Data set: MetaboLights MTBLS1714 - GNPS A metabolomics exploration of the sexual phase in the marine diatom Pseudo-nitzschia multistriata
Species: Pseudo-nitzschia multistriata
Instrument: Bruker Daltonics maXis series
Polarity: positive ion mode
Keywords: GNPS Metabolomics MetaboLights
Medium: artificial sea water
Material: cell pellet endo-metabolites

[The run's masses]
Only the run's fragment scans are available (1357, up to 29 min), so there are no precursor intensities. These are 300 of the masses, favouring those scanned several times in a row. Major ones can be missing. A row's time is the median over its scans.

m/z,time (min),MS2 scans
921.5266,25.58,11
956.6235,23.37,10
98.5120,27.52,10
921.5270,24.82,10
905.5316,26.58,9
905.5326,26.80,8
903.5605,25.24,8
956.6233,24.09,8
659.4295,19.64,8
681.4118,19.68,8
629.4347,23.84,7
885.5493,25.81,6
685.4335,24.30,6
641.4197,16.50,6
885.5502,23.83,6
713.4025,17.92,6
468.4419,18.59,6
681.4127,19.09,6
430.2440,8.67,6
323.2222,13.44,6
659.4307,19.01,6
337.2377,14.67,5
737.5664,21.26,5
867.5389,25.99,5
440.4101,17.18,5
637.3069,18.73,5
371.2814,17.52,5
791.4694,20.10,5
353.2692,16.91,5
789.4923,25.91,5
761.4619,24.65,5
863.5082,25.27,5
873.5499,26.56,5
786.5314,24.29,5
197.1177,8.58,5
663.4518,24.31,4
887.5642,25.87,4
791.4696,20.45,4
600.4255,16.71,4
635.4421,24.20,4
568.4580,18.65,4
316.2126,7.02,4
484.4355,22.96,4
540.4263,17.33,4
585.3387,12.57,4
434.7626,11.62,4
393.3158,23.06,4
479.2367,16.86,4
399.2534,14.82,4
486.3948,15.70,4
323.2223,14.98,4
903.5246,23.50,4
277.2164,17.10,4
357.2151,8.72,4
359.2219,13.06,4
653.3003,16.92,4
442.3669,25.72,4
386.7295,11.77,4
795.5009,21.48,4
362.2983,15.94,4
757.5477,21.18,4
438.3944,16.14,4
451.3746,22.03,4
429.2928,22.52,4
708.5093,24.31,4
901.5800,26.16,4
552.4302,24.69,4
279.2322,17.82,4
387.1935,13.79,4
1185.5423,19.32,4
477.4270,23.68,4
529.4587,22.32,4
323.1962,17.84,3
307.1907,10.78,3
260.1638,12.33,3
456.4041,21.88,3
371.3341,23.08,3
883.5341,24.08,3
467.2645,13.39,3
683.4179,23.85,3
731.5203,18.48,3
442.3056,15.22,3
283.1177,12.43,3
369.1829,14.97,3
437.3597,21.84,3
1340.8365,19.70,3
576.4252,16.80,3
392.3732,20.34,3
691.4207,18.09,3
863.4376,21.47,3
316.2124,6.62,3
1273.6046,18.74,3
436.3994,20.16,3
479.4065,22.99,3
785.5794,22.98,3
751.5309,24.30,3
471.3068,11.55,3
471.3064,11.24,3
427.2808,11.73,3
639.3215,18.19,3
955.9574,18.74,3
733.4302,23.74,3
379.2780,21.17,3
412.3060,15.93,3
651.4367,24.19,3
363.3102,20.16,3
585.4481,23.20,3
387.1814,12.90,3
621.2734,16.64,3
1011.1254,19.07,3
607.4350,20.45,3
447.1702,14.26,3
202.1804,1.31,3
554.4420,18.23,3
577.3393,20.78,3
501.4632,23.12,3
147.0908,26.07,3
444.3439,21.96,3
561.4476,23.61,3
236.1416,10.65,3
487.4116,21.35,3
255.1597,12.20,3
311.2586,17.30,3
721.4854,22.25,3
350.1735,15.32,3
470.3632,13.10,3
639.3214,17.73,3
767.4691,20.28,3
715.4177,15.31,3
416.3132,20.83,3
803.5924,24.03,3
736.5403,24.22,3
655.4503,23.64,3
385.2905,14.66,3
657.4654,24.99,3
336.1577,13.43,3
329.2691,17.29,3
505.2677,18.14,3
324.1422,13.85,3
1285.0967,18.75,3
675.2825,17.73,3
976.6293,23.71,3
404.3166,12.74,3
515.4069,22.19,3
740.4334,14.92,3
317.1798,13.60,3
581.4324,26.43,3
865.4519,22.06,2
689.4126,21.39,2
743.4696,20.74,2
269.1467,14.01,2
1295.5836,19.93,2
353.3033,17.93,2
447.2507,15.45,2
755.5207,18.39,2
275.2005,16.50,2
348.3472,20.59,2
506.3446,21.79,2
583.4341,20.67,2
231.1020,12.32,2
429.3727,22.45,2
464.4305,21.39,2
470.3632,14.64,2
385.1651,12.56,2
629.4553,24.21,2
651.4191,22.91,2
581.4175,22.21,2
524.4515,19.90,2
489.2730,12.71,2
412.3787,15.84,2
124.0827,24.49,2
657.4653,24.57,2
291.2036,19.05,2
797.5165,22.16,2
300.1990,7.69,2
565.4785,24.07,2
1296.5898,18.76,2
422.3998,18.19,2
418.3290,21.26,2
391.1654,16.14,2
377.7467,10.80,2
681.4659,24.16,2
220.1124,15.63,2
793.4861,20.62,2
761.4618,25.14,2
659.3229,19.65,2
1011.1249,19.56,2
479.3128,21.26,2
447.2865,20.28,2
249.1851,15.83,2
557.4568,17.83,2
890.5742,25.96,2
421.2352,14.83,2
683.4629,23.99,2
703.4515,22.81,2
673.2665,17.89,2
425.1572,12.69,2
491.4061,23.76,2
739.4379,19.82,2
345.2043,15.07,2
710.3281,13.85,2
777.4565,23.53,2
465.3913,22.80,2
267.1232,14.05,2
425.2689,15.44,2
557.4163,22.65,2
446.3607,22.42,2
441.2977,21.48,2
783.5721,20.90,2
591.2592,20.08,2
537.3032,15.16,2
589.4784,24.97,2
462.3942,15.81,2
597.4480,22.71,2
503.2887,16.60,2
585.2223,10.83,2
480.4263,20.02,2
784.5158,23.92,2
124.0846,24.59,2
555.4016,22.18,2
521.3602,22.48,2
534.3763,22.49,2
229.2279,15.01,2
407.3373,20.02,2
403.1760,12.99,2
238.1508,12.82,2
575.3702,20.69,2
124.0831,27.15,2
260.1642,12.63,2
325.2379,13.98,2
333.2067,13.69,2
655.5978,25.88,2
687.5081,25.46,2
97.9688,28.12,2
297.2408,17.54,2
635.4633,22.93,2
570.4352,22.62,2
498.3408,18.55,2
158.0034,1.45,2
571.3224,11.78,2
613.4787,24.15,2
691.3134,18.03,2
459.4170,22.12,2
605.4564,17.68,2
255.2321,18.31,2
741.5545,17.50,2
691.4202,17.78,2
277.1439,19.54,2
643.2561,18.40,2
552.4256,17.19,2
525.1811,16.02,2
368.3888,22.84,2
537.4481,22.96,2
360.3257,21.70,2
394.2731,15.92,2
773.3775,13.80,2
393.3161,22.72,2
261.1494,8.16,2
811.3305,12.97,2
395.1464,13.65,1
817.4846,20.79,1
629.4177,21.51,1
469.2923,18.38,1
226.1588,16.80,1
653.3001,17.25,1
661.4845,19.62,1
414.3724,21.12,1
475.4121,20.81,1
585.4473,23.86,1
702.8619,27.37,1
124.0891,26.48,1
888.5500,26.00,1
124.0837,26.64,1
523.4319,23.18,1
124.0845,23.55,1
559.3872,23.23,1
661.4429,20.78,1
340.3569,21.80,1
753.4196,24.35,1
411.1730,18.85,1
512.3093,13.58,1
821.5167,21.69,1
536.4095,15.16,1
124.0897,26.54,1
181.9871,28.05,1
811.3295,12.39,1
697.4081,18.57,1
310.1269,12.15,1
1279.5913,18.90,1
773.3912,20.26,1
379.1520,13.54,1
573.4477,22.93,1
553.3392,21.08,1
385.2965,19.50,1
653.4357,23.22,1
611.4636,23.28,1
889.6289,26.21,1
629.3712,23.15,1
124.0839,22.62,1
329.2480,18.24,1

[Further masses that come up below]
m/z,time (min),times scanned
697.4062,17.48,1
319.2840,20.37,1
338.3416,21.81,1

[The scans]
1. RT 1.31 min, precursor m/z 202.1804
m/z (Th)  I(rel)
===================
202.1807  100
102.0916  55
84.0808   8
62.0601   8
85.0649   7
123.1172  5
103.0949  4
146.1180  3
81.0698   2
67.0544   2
Putatively 4-Hydroxy-1-(2-hydroxyethyl)-2,2,6,6-tetramethylpiperidine (C11H23NO2, [M+H]+): C1(C)(C)CC(O)CC(C)(C)N1CCO.
Fragment ions: 62.0601 = C2H8NO+ | 67.0544 = C5H7+ | 81.0698 = C6H9+ | 84.0808 = C5H10N+ tetrahydropyridinium (piperidine type) | 85.0649 = C5H9O+ | 102.0916 = C5H12NO+ | 123.1172 = C9H15+ | 146.1180 = C7H16NO2+ (loss of C4H8) | 202.1807 = C11H24NO2+ precursor

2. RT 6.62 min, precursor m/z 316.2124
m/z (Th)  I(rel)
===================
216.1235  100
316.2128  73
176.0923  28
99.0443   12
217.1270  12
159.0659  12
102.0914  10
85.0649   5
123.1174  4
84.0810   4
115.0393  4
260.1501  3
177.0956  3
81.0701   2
Tentatively COC(=O)CCC(=O)OCCN1C(C)(C)CC(O)CC1(C)C (C16H29NO5, [M+H]+).
Possible structures for C16H29NO5 [M+H]+ (probability): COC(=O)CCC(=O)OCCN1C(C)(C)CC(O)CC1(C)C (0.65) | C=C(CC(=O)OC)OOCCN1C(C)(C)CC(O)CC1(C)C (0.06) | COC(=O)CCC(=O)OCCN1C(C)(C)CCC(O)C1(C)C (0.03) | none of these (0.26)
Fragment ions: 84.0810 = C5H10N+ | 85.0649 = C5H9O+ | 99.0443 = C5H7O2+ | 102.0914 = C5H12NO+ | 115.0393 = C5H7O3+ | 123.1174 = C9H15+ | 159.0659 = C7H11O4+ | 176.0923 = C7H14NO4+ | 216.1235 = C10H18NO4+ | 316.2128 = C16H30NO5+ precursor

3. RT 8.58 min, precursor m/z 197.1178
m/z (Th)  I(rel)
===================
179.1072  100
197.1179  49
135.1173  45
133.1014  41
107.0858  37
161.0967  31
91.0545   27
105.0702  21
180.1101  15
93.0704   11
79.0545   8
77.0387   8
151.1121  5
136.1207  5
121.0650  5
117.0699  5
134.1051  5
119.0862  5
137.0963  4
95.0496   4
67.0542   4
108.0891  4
Putatively Loliolide (C11H16O3, [M+H]+): CC1(C)CC(O)CC2(C)OC(=O)C=C12. Class: Organoheterocyclic compounds / Benzofurans.
Fragment ions: 79.0545 = C6H7+ | 91.0545 = C7H7+ | 93.0704 = C7H9+ | 95.0496 = C6H7O+ | 105.0702 = C8H9+ (loss of C3H8O3) | 107.0858 = C8H11+ (loss of C3H6O3) | 119.0862 = C9H11+ (loss of C2H6O3) | 121.0650 = C8H9O+ (loss of C3H8O2) | 133.1014 = C10H13+ (loss of CH2O2 + H2O) | 135.1173 = C10H15+ (loss of CH2O3) | 137.0963 = C9H13O+ (loss of C2H4O2) | 151.1121 = C10H15O+ (loss of CH2O2) | 161.0967 = C11H13O+ (loss of 2 H2O) | 179.1072 = C11H15O2+ (loss of H2O) | 197.1179 = C11H17O3+ precursor

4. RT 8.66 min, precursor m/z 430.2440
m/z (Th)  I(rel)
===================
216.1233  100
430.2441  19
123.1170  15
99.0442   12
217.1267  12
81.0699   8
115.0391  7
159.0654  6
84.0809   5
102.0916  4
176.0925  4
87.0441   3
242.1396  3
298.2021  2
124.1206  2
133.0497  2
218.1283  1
Likely COC(=O)CCC(=O)OCCN1C(C)(C)CC(OC(=O)CCC(=O)OC)CC1(C)C (C21H35NO8, [M+H]+). Class: Carboxylic acids and derivatives.
Possible structures for C21H35NO8 [M+H]+ (probability): COC(=O)CCC(=O)OCCN1C(C)(C)CC(OC(=O)CCC(=O)OC)CC1(C)C (0.78) | none of these (0.22)
Fragment ions: 81.0699 = C6H9+ | 84.0809 = C5H10N+ tetrahydropyridinium (piperidine type) | 99.0442 = C5H7O2+ | 102.0916 = C5H12NO+ | 115.0391 = C5H7O3+ (piece *C(=O)CCC(=O)OC) | 123.1170 = C9H15+ | 159.0654 = C7H11O4+ (piece *CCOC(=O)CCC(=O)OC) | 216.1233 = C10H18NO4+ | 430.2441 = C21H36NO8+ precursor

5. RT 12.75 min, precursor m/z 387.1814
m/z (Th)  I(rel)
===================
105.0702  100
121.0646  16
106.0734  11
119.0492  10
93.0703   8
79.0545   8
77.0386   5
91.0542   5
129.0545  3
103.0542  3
Tentatively Cc1ccc(C2OC3COC(c4ccc(C)cc4)OC3C(C(O)CO)O2)cc1 (C22H26O6, [M+H]+).
Possible structures for C22H26O6 [M+H]+ (probability): Cc1ccc(C2OC3COC(c4ccc(C)cc4)OC3C(C(O)CO)O2)cc1 (0.51) | Cc1ccc(C2OCC(C3OC(c4ccc(C)cc4)OC3C(O)CO)O2)cc1 (0.05) | Cc1ccc(C2OCC(C(O)C(O)C3COC(c4ccc(C)cc4)O3)O2)cc1 (0.04) | none of these (0.40)
Fragment ions: 77.0386 = C6H5+ | 79.0545 = C6H7+ | 91.0542 = C7H7+ | 93.0703 = C7H9+ | 105.0702 = C8H9+ | 119.0492 = C8H7O+ | 121.0646 = C8H9O+

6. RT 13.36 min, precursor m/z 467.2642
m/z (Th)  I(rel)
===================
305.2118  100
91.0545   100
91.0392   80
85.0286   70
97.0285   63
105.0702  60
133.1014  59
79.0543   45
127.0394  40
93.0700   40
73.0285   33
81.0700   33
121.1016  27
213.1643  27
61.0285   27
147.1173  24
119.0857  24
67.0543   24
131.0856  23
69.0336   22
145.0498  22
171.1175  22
Probably MGMG 16:4, C25H40O9, as [M+H-H2O]+.
Fragment ions: 61.0285 = C2H5O2+ | 67.0543 = C5H7+ | 69.0336 = C4H5O+ | 73.0285 = C3H5O2+ | 79.0543 = C6H7+ | 81.0700 = C6H9+ | 85.0286 = C4H5O2+ | 91.0392 = C3H7O3+ | 91.0545 = C7H7+ | 93.0700 = C7H9+ | 97.0285 = C5H5O2+ | 105.0702 = C8H9+ | 119.0857 = C9H11+ | 121.1016 = C9H13+ | 127.0394 = C6H7O3+ | 131.0856 = C10H11+ | 133.1014 = C10H13+ | 145.0498 = C6H9O4+ | 147.1173 = C11H15+ | 171.1175 = C13H15+ | 213.1643 = C16H21+ | 305.2118 = C19H29O3+

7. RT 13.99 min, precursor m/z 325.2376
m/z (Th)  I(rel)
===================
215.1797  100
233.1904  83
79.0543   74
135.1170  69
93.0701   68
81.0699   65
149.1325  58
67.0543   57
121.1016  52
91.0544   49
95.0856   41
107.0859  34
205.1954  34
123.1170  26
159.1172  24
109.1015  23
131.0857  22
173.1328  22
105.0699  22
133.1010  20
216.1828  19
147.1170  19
Probably MG 16:3, C19H32O4, as [M+H]+.
Fragment ions: 67.0543 = C5H7+ | 79.0543 = C6H7+ | 81.0699 = C6H9+ | 91.0544 = C7H7+ | 93.0701 = C7H9+ | 95.0856 = C7H11+ | 105.0699 = C8H9+ | 107.0859 = C8H11+ | 109.1015 = C8H13+ | 121.1016 = C9H13+ | 123.1170 = C9H15+ | 131.0857 = C10H11+ | 133.1010 = C10H13+ | 135.1170 = C10H15+ | 147.1170 = C11H15+ | 149.1325 = C11H17+ | 159.1172 = C12H15+ | 173.1328 = C13H17+ | 205.1954 = C15H25+ | 215.1797 = C16H23+ | 233.1904 = C16H25O+ (loss of C3H8O3)

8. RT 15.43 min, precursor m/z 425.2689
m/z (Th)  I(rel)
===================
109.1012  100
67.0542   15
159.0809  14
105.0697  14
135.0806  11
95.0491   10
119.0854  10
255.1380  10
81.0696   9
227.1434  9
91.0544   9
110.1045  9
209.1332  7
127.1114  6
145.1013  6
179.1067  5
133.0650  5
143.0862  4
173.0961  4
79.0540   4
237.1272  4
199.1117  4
[M+H]+ of C27H36O4; a weak lead is Apo-10a(2)-fucoxanthinal, CC(C=CC=O)=CC=CC=C(C)C=CC=C(C)C(=O)CC12OC1(C)CC(O)CC2(C)C or something close to it. Class: Prenol lipids.
Possible structures for C27H36O4 [M+H]+ (probability): Apo-10a(2)-fucoxanthinal, CC(C=CC=O)=CC=CC=C(C)C=CC=C(C)C(=O)CC12OC1(C)CC(O)CC2(C)C (0.40) | CC(C=CC=O)=CC=CC=C(C)C=CC=C(C)C(=O)CC(=O)C1(C)CC(O)CC1(C)C (in silico) (0.05) | none of these (0.55)
Fragment ions: 67.0542 = C5H7+ | 79.0540 = C6H7+ | 81.0696 = C6H9+ | 91.0544 = C7H7+ | 95.0491 = C6H7O+ | 105.0697 = C8H9+ | 109.1012 = C8H13+ | 119.0854 = C9H11+ | 127.1114 = C8H15O+ | 133.0650 = C9H9O+ | 135.0806 = C9H11O+ | 143.0862 = C11H11+ | 145.1013 = C11H13+ | 159.0809 = C11H11O+ | 173.0961 = C12H13O+ | 179.1067 = C11H15O2+ | 209.1332 = C16H17+ | 227.1434 = C16H19O+ | 237.1272 = C17H17O+ | 255.1380 = C17H19O2+

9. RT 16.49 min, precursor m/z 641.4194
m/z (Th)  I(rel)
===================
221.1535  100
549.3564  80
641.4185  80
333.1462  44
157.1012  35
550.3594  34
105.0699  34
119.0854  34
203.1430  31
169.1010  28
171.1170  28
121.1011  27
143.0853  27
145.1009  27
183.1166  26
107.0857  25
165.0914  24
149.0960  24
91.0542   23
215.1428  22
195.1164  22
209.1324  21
Likely formula C42H56O5 ([M+H]+, ion C42H57O5+). This scan alone may not settle the call.
Possible structures for C42H58O6 [M+H-H2O]+ (probability): Fucoxanthin, CC(=O)OC1CC(C)(C)C(=C=CC(C)=CC=CC(C)=CC=CC=C(C)C=CC=C(C)C(=O)CC23OC2(C)CC(O)CC3(C)C)C(C)(O)C1 (0.18) | none of these (0.82)
Fragment ions: 91.0542 = C7H7+ | 105.0699 = C8H9+ | 107.0857 = C8H11+ | 119.0854 = C9H11+ | 121.1011 = C9H13+ | 143.0853 = C11H11+ | 145.1009 = C11H13+ | 149.0960 = C10H13O+ | 157.1012 = C12H13+ | 165.0914 = C10H13O2+ | 169.1010 = C13H13+ | 171.1170 = C13H15+ | 183.1166 = C14H15+ | 195.1164 = C15H15+ | 203.1430 = C14H19O+ | 209.1324 = C16H17+ | 215.1428 = C15H19O+ | 221.1535 = C14H21O2+ | 549.3564 = C35H49O5+ (loss of C7H8) | 641.4185 = C42H57O5+ precursor

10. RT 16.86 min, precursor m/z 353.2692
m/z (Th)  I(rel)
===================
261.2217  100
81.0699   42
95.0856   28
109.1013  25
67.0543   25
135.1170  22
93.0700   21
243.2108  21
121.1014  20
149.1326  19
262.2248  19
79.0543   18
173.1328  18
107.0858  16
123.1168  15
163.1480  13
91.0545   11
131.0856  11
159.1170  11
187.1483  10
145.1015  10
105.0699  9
Tentatively the lipid MG 18:3 (C21H36O4, [M+H]+).
Fragment ions: 67.0543 = C5H7+ | 79.0543 = C6H7+ | 81.0699 = C6H9+ | 91.0545 = C7H7+ | 93.0700 = C7H9+ | 95.0856 = C7H11+ | 105.0699 = C8H9+ | 107.0858 = C8H11+ | 109.1013 = C8H13+ | 121.1014 = C9H13+ | 123.1168 = C9H15+ | 131.0856 = C10H11+ | 135.1170 = C10H15+ | 145.1015 = C11H13+ | 149.1326 = C11H17+ | 159.1170 = C12H15+ | 163.1480 = C12H19+ | 173.1328 = C13H17+ | 187.1483 = C14H19+ | 243.2108 = C18H27+ | 261.2217 = C18H29O+ (loss of C3H8O3)

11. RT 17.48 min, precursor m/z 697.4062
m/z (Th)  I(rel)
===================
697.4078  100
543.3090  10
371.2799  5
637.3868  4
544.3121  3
[M+Na]+ of C42H58O7; a weak lead is CC(=O)OC1CC(C)(C)C(=C=CC(=CC=CC(C)=CC=CC=C(C)C=CC=C(C)C(=O)CC23OC2(C)CC(O)CC3(C)C)CO)C(C)(O)C1 or something close to it. Class: Prenol lipids. This ion alone may not settle the call.
Fragment ions: 371.2799 = C21H39O5+ | 637.3868 = C40H54NaO5+ (loss of C2H4O2) | 697.4078 = C42H58NaO7+ precursor

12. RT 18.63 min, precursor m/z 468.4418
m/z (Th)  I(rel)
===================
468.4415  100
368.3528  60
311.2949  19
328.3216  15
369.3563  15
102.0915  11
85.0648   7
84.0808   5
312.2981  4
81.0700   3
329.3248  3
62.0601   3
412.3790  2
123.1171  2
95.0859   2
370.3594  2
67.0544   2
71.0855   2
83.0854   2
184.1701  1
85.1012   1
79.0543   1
[M+H]+ of C29H57NO3; a weak lead is CCCCCCCCCCCCCCCCCC(=O)OCCN1C(C)(C)CC(O)CC1(C)C or something close to it.
Fragment ions: 62.0601 = C2H8NO+ | 81.0700 = C6H9+ | 84.0808 = C5H10N+ | 85.0648 = C5H9O+ | 102.0915 = C5H12NO+ | 311.2949 = C20H39O2+ | 328.3216 = C20H42NO2+ | 368.3528 = C23H46NO2+ | 468.4415 = C29H58NO3+ precursor

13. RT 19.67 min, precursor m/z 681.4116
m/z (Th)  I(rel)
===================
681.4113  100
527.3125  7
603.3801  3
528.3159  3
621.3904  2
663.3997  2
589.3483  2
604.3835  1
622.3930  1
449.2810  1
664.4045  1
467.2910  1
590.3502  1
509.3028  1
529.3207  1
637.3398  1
Likely Fucoxanthin, CC(=O)OC1CC(C)(C)C(=C=CC(C)=CC=CC(C)=CC=CC=C(C)C=CC=C(C)C(=O)CC23OC2(C)CC(O)CC3(C)C)C(C)(O)C1 (C42H58O6, [M+Na]+). Class: Prenol lipids.
Possible structures for C42H58O6 [M+Na]+ (probability): Fucoxanthin, CC(=O)OC1CC(C)(C)C(=C=CC(C)=CC=CC(C)=CC=CC=C(C)C=CC=C(C)C(=O)CC23OC2(C)CC(O)CC3(C)C)C(C)(O)C1 (0.81) | CC(=O)OC1CC(C)(C)C2(C=CC(C)=CC=CC(C)=CC=CC=C(C)C=CC=C(C)C(=O)CC34OC3(C)CC(O)CC4(C)C)OC2(C)C1 (0.03) | none of these (0.16)
Fragment ions: 449.2810 = C31H38NaO+ | 467.2910 = C31H40NaO2+ | 527.3125 = C33H44NaO4+ | 589.3483 = C35H50NaO6+ (loss of C7H8) | 621.3904 = C40H54NaO4+ (loss of C2H4O2) | 663.3997 = C42H56NaO5+ (loss of H2O) | 681.4113 = C42H58NaO6+ precursor

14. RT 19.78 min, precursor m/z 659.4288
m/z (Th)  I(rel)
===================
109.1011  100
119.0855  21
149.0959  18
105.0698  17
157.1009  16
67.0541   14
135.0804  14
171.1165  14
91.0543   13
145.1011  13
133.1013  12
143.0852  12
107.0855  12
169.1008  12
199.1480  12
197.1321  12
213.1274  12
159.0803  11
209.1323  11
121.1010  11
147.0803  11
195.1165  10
Elutes with scan 13, and together they fit one molecule, C42H58O6, as [M+Na]+ there and [M+H]+ here. Putatively Fucoxanthin (C42H58O6, [M+H]+): C12(C)CC(O)CC(C)(C)C1(CC(=O)C(C)=CC=CC(C)=CC=CC=C(C)C=CC=C(C)C=C=C1C(C)(C)CC(OC(C)=O)CC1(C)O)O2 Regioisomers cannot be ruled out by MS2. Compound class: Lipids and lipid-like molecules / Prenol lipids.
Fragment ions: 67.0541 = C5H7+ | 91.0543 = C7H7+ | 105.0698 = C8H9+ | 107.0855 = C8H11+ | 109.1011 = C8H13+ | 119.0855 = C9H11+ | 121.1010 = C9H13+ | 133.1013 = C10H13+ | 135.0804 = C9H11O+ | 143.0852 = C11H11+ | 145.1011 = C11H13+ | 147.0803 = C10H11O+ | 149.0959 = C10H13O+ | 157.1009 = C12H13+ | 159.0803 = C11H11O+ | 169.1008 = C13H13+ | 171.1165 = C13H15+ | 195.1165 = C15H15+ | 197.1321 = C15H17+ | 199.1480 = C15H19+ | 209.1323 = C16H17+ | 213.1274 = C15H17O+

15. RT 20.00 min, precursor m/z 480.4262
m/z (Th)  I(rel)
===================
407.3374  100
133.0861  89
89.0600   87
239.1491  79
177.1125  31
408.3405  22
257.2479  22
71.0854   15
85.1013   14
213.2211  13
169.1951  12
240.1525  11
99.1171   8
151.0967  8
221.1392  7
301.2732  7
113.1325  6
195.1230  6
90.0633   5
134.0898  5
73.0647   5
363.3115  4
[M+NH4]+ of C26H54O6; a weak lead is CCCCCCCCCCCCOCCOCCOCCOCCOCCOCCCC or something close to it. Class: Organooxygen compounds.
Fragment ions: 71.0854 = C5H11+ | 73.0647 = C4H9O+ | 85.1013 = C6H13+ | 99.1171 = C7H15+ | 113.1325 = C8H17+ | 151.0967 = C6H15O4+ | 169.1951 = C12H25+ | 195.1230 = C8H19O5+ | 213.2211 = C14H29O+ | 239.1491 = C10H23O6+ | 257.2479 = C16H33O2+ | 363.3115 = C20H43O5+ | 407.3374 = C22H47O6+ (loss of C4H11N)

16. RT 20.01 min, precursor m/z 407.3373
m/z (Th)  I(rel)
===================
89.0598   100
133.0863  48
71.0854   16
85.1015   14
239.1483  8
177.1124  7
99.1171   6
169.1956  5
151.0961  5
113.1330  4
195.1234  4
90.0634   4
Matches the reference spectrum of Laureth-5. Formula C22H46O6, ion [M+H]+, structure CCCCCCCCCCCCOCCOCCOCCOCCOCCO. Branching and double-bond position are not determined by this spectrum. Class: Organic oxygen compounds / Organooxygen compounds.
Fragment ions: 71.0854 = C5H11+ | 85.1015 = C6H13+ | 99.1171 = C7H15+ | 113.1330 = C8H17+ | 151.0961 = C6H15O4+ | 169.1956 = C12H25+ | 195.1234 = C8H19O5+ | 239.1483 = C10H23O6+

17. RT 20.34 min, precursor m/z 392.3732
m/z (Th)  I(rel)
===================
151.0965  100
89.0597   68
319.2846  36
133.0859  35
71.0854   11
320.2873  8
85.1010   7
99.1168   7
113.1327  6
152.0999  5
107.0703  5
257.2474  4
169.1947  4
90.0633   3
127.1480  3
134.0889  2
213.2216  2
[M+NH4]+ of C22H46O4; a weak lead is 1-[2-[2-(2-hexoxyethoxy)ethoxy]ethoxy]decane, CCCCCCCCCCOCCOCCOCCOCCCCCC or something close to it. Class: Organooxygen compounds.
Fragment ions: 71.0854 = C5H11+ | 85.1010 = C6H13+ | 99.1168 = C7H15+ | 107.0703 = C4H11O3+ | 113.1327 = C8H17+ | 151.0965 = C6H15O4+ | 319.2846 = C18H39O4+ (loss of C4H11N)

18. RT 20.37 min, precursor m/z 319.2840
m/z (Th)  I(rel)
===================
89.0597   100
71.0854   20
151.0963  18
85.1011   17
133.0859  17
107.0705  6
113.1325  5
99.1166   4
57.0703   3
Putatively Triethylene Glycol Monododecyl Ether (C18H38O4, [M+H]+): CCCCCCCCCCCCOCCOCCOCCO Branching and double-bond position are not determined by this spectrum.
Fragment ions: 57.0703 = C4H9+ | 71.0854 = C5H11+ | 85.1011 = C6H13+ | 99.1166 = C7H15+ | 107.0705 = C4H11O3+ | 151.0963 = C6H15O4+

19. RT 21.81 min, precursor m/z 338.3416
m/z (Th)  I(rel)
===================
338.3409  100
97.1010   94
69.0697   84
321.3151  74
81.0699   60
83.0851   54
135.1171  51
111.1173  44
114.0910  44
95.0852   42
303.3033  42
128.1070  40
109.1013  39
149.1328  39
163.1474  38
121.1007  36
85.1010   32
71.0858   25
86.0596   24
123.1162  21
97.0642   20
C22H43NO, [M+H]+: FA 22:1 amide or an isomer (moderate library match). Belongs to fatty acid amide.
Fragment ions: 69.0697 = C5H9+ | 71.0858 = C5H11+ | 81.0699 = C6H9+ | 83.0851 = C6H11+ | 85.1010 = C6H13+ | 86.0596 = C4H8NO+ | 95.0852 = C7H11+ | 97.0642 = C6H9O+ | 97.1010 = C7H13+ | 109.1013 = C8H13+ | 111.1173 = C8H15+ | 114.0910 = C6H12NO+ | 121.1007 = C9H13+ | 123.1162 = C9H15+ | 128.1070 = C7H14NO+ | 135.1171 = C10H15+ | 149.1328 = C11H17+ | 163.1474 = C12H19+ | 303.3033 = C22H39+ (loss of H2O + NH3) | 321.3151 = C22H41O+ (loss of NH3) | 338.3409 = C22H44NO+ precursor

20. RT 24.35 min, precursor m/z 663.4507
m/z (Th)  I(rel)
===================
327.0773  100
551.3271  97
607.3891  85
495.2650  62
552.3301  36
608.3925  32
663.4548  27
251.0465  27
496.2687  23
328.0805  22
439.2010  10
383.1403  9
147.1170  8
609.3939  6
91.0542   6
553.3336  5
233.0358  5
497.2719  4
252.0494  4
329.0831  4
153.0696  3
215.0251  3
C42H63O4P, seen as [M+H]+. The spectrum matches Tris(2,4-di-tert-butylphenyl)phosphate, CC(C)(C)c1ccc(OP(=O)(Oc2ccc(C(C)(C)C)cc2C(C)(C)C)Oc2ccc(C(C)(C)C)cc2C(C)(C)C)c(C(C)(C)C)c1 (MSI level 2). Class: Organic phosphoric acids and derivatives.
Fragment ions: 327.0773 = C18H16O4P+ | 383.1403 = C22H24O4P+ | 439.2010 = C26H32O4P+ | 495.2650 = C30H40O4P+ | 551.3271 = C34H48O4P+ | 607.3891 = C38H56O4P+ (loss of C4H8) | 663.4548 = C42H64O4P+ precursor

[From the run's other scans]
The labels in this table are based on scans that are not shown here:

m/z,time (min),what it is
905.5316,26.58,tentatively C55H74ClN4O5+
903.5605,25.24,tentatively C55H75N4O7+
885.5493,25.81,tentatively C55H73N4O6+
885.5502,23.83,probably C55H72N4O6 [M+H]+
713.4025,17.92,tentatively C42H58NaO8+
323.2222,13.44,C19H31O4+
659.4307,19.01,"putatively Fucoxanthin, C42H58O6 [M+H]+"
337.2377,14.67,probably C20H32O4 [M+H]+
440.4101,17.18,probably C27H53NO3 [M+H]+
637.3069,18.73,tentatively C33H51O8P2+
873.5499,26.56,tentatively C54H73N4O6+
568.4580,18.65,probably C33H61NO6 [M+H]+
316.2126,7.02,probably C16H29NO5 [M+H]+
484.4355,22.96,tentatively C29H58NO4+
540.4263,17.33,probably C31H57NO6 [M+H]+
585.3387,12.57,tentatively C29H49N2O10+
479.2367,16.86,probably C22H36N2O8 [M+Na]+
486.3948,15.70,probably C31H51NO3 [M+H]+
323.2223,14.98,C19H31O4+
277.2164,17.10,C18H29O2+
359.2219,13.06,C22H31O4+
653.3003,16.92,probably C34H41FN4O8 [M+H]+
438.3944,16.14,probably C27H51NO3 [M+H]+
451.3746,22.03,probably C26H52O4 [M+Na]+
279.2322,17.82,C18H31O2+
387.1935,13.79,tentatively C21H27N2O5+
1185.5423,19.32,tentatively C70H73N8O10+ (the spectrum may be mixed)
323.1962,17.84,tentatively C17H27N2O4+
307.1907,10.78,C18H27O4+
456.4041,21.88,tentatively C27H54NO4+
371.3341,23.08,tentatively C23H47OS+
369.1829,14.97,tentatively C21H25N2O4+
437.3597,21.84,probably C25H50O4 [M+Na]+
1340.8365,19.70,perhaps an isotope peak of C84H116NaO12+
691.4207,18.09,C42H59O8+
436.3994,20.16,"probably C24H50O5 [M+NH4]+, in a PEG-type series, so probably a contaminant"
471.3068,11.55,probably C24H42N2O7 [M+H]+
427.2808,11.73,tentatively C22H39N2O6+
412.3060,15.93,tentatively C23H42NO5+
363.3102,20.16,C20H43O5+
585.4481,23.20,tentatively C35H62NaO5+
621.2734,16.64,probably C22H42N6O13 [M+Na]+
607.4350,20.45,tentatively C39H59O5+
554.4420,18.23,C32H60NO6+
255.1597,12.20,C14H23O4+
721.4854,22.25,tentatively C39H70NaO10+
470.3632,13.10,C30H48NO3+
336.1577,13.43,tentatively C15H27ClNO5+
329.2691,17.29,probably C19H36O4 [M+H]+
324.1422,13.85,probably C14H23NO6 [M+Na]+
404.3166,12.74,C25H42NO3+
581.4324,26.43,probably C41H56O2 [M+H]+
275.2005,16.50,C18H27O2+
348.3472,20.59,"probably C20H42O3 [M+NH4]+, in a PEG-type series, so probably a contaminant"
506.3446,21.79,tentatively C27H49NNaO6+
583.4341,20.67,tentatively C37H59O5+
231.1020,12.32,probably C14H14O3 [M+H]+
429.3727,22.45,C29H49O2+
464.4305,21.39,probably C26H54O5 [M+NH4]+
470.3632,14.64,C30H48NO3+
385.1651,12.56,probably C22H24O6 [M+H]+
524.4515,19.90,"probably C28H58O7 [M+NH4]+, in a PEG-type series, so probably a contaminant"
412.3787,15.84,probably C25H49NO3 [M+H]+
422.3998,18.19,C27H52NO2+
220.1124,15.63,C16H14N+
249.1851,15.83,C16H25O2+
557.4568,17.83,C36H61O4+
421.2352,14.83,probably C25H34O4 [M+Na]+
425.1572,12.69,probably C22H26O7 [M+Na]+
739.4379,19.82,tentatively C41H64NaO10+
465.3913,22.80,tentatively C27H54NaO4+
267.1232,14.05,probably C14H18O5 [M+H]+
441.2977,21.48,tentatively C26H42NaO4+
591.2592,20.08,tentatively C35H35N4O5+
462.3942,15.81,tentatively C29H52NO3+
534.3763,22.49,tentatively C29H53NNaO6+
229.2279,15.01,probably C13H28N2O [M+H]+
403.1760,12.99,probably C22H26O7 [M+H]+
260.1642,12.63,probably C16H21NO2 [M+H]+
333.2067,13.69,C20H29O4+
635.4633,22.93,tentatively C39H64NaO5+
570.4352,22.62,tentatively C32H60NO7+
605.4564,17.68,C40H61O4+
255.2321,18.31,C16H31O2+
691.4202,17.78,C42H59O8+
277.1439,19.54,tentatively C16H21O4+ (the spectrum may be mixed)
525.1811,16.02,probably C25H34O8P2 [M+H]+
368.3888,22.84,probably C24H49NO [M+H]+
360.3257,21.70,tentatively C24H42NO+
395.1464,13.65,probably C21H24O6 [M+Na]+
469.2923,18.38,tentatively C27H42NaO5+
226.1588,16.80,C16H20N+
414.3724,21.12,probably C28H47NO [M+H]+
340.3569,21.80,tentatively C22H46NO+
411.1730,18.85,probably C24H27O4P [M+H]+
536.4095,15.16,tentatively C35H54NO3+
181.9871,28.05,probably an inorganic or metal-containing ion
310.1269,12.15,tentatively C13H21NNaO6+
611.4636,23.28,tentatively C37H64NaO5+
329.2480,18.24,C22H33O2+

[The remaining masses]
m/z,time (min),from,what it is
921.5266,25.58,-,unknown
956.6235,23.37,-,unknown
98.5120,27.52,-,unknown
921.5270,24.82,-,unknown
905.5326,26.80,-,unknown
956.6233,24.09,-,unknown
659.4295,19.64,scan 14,"putatively Fucoxanthin, C42H58O6 [M+H]+"
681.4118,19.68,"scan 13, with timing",probably [M+Na]+ of the molecule that gives 659.4295 (putatively Fucoxanthin)
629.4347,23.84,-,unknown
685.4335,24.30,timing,"probably [M+Na]+ of the molecule that gives 663.4518 (putatively Tris(2,4-di-tert-butylphenyl)phosphate), usually a lab contaminant"
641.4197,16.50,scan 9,probably C42H56O5 [M+H]+
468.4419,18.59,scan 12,"tentatively CCCCCCCCCCCCCCCCCC(=O)OCCN1C(C)(C)CC(O)CC1(C)C or an isomer, C29H57NO3 [M+H]+, usually a lab contaminant"
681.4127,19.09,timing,probably [M+Na]+ of the molecule that gives 659.4307 (putatively Fucoxanthin)
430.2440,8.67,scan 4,"likely COC(=O)CCC(=O)OCCN1C(C)(C)CC(OC(=O)CCC(=O)OC)CC1(C)C, C21H35NO8 [M+H]+, usually a lab contaminant"
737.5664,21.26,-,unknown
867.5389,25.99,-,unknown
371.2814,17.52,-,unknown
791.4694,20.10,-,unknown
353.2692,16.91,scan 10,"tentatively MG 18:3, C21H36O4 [M+H]+"
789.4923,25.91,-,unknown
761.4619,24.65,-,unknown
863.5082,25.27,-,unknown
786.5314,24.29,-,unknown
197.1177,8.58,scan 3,"putatively Loliolide, C11H16O3 [M+H]+"
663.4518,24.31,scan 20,"putatively Tris(2,4-di-tert-butylphenyl)phosphate, C42H63O4P [M+H]+, usually a lab contaminant"
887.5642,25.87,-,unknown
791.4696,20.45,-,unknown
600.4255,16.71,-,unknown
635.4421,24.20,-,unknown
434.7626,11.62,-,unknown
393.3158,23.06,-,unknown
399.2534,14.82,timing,probably [M+H]+ of the molecule that gives 421.2352 (C25H34O4)
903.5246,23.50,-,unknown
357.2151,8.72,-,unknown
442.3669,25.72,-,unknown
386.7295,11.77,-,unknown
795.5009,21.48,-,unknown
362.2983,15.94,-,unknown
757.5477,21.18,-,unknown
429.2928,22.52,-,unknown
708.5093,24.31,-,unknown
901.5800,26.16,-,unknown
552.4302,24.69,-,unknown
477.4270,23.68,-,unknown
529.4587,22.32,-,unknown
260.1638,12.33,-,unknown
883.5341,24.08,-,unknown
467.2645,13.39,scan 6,"likely MGMG 16:4, C25H40O9 [M+H-H2O]+"
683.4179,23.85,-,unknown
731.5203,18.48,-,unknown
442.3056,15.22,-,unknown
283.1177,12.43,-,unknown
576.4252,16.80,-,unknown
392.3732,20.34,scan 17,"tentatively 1-[2-[2-(2-hexoxyethoxy)ethoxy]ethoxy]decane or an isomer, C22H46O4 [M+NH4]+, usually a lab contaminant"
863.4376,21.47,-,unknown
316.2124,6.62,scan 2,"tentatively COC(=O)CCC(=O)OCCN1C(C)(C)CC(O)CC1(C)C, C16H29NO5 [M+H]+, usually a lab contaminant"
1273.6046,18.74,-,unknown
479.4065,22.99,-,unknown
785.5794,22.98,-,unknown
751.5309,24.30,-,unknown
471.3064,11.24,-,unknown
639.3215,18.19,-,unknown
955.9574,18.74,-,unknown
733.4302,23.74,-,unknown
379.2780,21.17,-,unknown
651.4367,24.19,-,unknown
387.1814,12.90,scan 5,"tentatively Cc1ccc(C2OC3COC(c4ccc(C)cc4)OC3C(C(O)CO)O2)cc1, C22H26O6 [M+H]+"
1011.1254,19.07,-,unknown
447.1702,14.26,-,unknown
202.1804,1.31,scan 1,"putatively 4-Hydroxy-1-(2-hydroxyethyl)-2,2,6,6-tetramethylpiperidine, C11H23NO2 [M+H]+, usually a lab contaminant"
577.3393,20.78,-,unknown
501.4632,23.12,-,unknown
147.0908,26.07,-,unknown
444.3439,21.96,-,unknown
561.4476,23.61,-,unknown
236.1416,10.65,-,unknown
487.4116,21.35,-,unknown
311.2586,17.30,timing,probably [M+H-H2O]+ of the molecule that gives 329.2691 (C19H36O4)
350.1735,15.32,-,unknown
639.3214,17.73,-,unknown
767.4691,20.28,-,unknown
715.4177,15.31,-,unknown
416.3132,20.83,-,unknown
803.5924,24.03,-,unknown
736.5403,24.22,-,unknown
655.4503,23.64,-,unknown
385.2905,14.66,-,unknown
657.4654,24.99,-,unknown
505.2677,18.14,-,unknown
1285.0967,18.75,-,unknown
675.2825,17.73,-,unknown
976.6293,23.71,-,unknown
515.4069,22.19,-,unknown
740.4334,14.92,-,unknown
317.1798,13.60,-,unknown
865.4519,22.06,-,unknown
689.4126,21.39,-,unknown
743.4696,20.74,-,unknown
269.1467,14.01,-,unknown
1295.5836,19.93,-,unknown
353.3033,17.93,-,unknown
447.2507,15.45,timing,probably [M+Na]+ of the molecule that gives 425.2689 (tentatively Apo-10a(2)-fucoxanthinal or an isomer)
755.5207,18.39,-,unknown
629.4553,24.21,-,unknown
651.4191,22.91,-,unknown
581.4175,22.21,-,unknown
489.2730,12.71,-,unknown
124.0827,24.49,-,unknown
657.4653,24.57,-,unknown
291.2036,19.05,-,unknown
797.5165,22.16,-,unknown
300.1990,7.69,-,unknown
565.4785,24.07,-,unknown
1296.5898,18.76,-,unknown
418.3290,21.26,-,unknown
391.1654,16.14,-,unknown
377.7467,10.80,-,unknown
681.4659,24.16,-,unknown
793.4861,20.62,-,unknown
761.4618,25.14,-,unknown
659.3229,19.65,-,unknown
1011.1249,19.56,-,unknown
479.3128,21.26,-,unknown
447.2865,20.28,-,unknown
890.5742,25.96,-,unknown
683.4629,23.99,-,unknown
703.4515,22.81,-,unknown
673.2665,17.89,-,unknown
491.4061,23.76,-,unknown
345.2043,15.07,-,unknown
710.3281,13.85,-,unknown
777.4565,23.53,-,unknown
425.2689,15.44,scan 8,"tentatively Apo-10a(2)-fucoxanthinal or an isomer, C27H36O4 [M+H]+"
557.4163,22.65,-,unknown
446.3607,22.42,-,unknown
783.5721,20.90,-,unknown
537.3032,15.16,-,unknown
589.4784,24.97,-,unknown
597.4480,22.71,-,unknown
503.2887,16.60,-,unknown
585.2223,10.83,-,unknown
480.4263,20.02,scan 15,"tentatively CCCCCCCCCCCCOCCOCCOCCOCCOCCOCCCC or an isomer, C26H54O6 [M+NH4]+, usually a lab contaminant"
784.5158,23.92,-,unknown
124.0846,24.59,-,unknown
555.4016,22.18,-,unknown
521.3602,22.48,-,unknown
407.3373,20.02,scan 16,"putatively Laureth-5 or an isomer, C22H46O6 [M+H]+, usually a lab contaminant"
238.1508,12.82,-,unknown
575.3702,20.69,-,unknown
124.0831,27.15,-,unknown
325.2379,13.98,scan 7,"likely MG 16:3, C19H32O4 [M+H]+"
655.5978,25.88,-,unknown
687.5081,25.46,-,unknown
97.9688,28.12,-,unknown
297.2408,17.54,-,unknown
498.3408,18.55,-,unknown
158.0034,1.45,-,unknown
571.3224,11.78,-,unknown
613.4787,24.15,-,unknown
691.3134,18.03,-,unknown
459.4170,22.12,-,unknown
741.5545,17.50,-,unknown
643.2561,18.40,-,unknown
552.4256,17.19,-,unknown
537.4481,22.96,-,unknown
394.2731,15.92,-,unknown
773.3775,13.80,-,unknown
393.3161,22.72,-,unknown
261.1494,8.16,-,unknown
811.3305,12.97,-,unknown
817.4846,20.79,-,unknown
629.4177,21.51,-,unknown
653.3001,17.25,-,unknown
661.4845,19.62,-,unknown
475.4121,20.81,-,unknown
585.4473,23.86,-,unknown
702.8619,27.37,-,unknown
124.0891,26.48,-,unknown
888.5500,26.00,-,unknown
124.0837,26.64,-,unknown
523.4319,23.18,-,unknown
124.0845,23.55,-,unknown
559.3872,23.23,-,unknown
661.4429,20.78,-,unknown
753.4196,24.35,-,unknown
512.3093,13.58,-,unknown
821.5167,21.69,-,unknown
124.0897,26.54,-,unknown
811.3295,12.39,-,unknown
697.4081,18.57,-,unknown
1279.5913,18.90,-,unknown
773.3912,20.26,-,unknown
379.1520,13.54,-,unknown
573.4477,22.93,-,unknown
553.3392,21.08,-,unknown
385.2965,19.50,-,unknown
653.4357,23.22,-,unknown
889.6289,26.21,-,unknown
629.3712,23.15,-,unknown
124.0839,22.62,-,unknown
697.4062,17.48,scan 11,"tentatively CC(=O)OC1CC(C)(C)C(=C=CC(=CC=CC(C)=CC=CC=C(C)C=CC=C(C)C(=O)CC23OC2(C)CC(O)CC3(C)C)CO)C(C)(O)C1 or an isomer, C42H58O7 [M+Na]+"
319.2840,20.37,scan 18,"putatively Triethylene Glycol Monododecyl Ether or an isomer, C18H38O4 [M+H]+, usually a lab contaminant"
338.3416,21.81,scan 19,"tentatively FA 22:1 amide or an isomer, C22H43NO [M+H]+, usually a lab contaminant"

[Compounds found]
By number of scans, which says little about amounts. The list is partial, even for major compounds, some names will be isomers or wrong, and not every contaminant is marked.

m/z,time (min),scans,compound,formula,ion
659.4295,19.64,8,putatively Fucoxanthin,C42H58O6,[M+H]+
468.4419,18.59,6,"tentatively CCCCCCCCCCCCCCCCCC(=O)OCCN1C(C)(C)CC(O)CC1(C)C or an isomer, usually a lab contaminant",C29H57NO3,[M+H]+
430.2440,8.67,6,"likely COC(=O)CCC(=O)OCCN1C(C)(C)CC(OC(=O)CCC(=O)OC)CC1(C)C, usually a lab contaminant",C21H35NO8,[M+H]+
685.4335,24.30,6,"putatively Tris(2,4-di-tert-butylphenyl)phosphate, usually a lab contaminant",C42H63O4P,probably [M+Na]+
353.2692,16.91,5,tentatively MG 18:3,C21H36O4,[M+H]+
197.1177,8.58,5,putatively Loliolide,C11H16O3,[M+H]+
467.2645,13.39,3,likely MGMG 16:4,C25H40O9,[M+H-H2O]+
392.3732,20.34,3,"tentatively 1-[2-[2-(2-hexoxyethoxy)ethoxy]ethoxy]decane or an isomer, usually a lab contaminant",C22H46O4,[M+NH4]+
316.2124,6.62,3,"tentatively COC(=O)CCC(=O)OCCN1C(C)(C)CC(O)CC1(C)C, usually a lab contaminant",C16H29NO5,[M+H]+
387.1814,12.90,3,tentatively Cc1ccc(C2OC3COC(c4ccc(C)cc4)OC3C(C(O)CO)O2)cc1,C22H26O6,[M+H]+
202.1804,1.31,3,"putatively 4-Hydroxy-1-(2-hydroxyethyl)-2,2,6,6-tetramethylpiperidine, usually a lab contaminant",C11H23NO2,[M+H]+
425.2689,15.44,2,tentatively Apo-10a(2)-fucoxanthinal or an isomer,C27H36O4,[M+H]+
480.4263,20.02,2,"tentatively CCCCCCCCCCCCOCCOCCOCCOCCOCCOCCCC or an isomer, usually a lab contaminant",C26H54O6,[M+NH4]+
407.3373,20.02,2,"putatively Laureth-5 or an isomer, usually a lab contaminant",C22H46O6,[M+H]+
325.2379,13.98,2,likely MG 16:3,C19H32O4,[M+H]+
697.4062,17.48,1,tentatively CC(=O)OC1CC(C)(C)C(=C=CC(=CC=CC(C)=CC=CC=C(C)C=CC=C(C)C(=O)CC23OC2(C)CC(O)CC3(C)C)CO)C(C)(O)C1 or an isomer,C42H58O7,[M+Na]+
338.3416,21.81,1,"tentatively FA 22:1 amide or an isomer, usually a lab contaminant",C22H43NO,[M+H]+
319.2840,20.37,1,"putatively Triethylene Glycol Monododecyl Ether or an isomer, usually a lab contaminant",C18H38O4,[M+H]+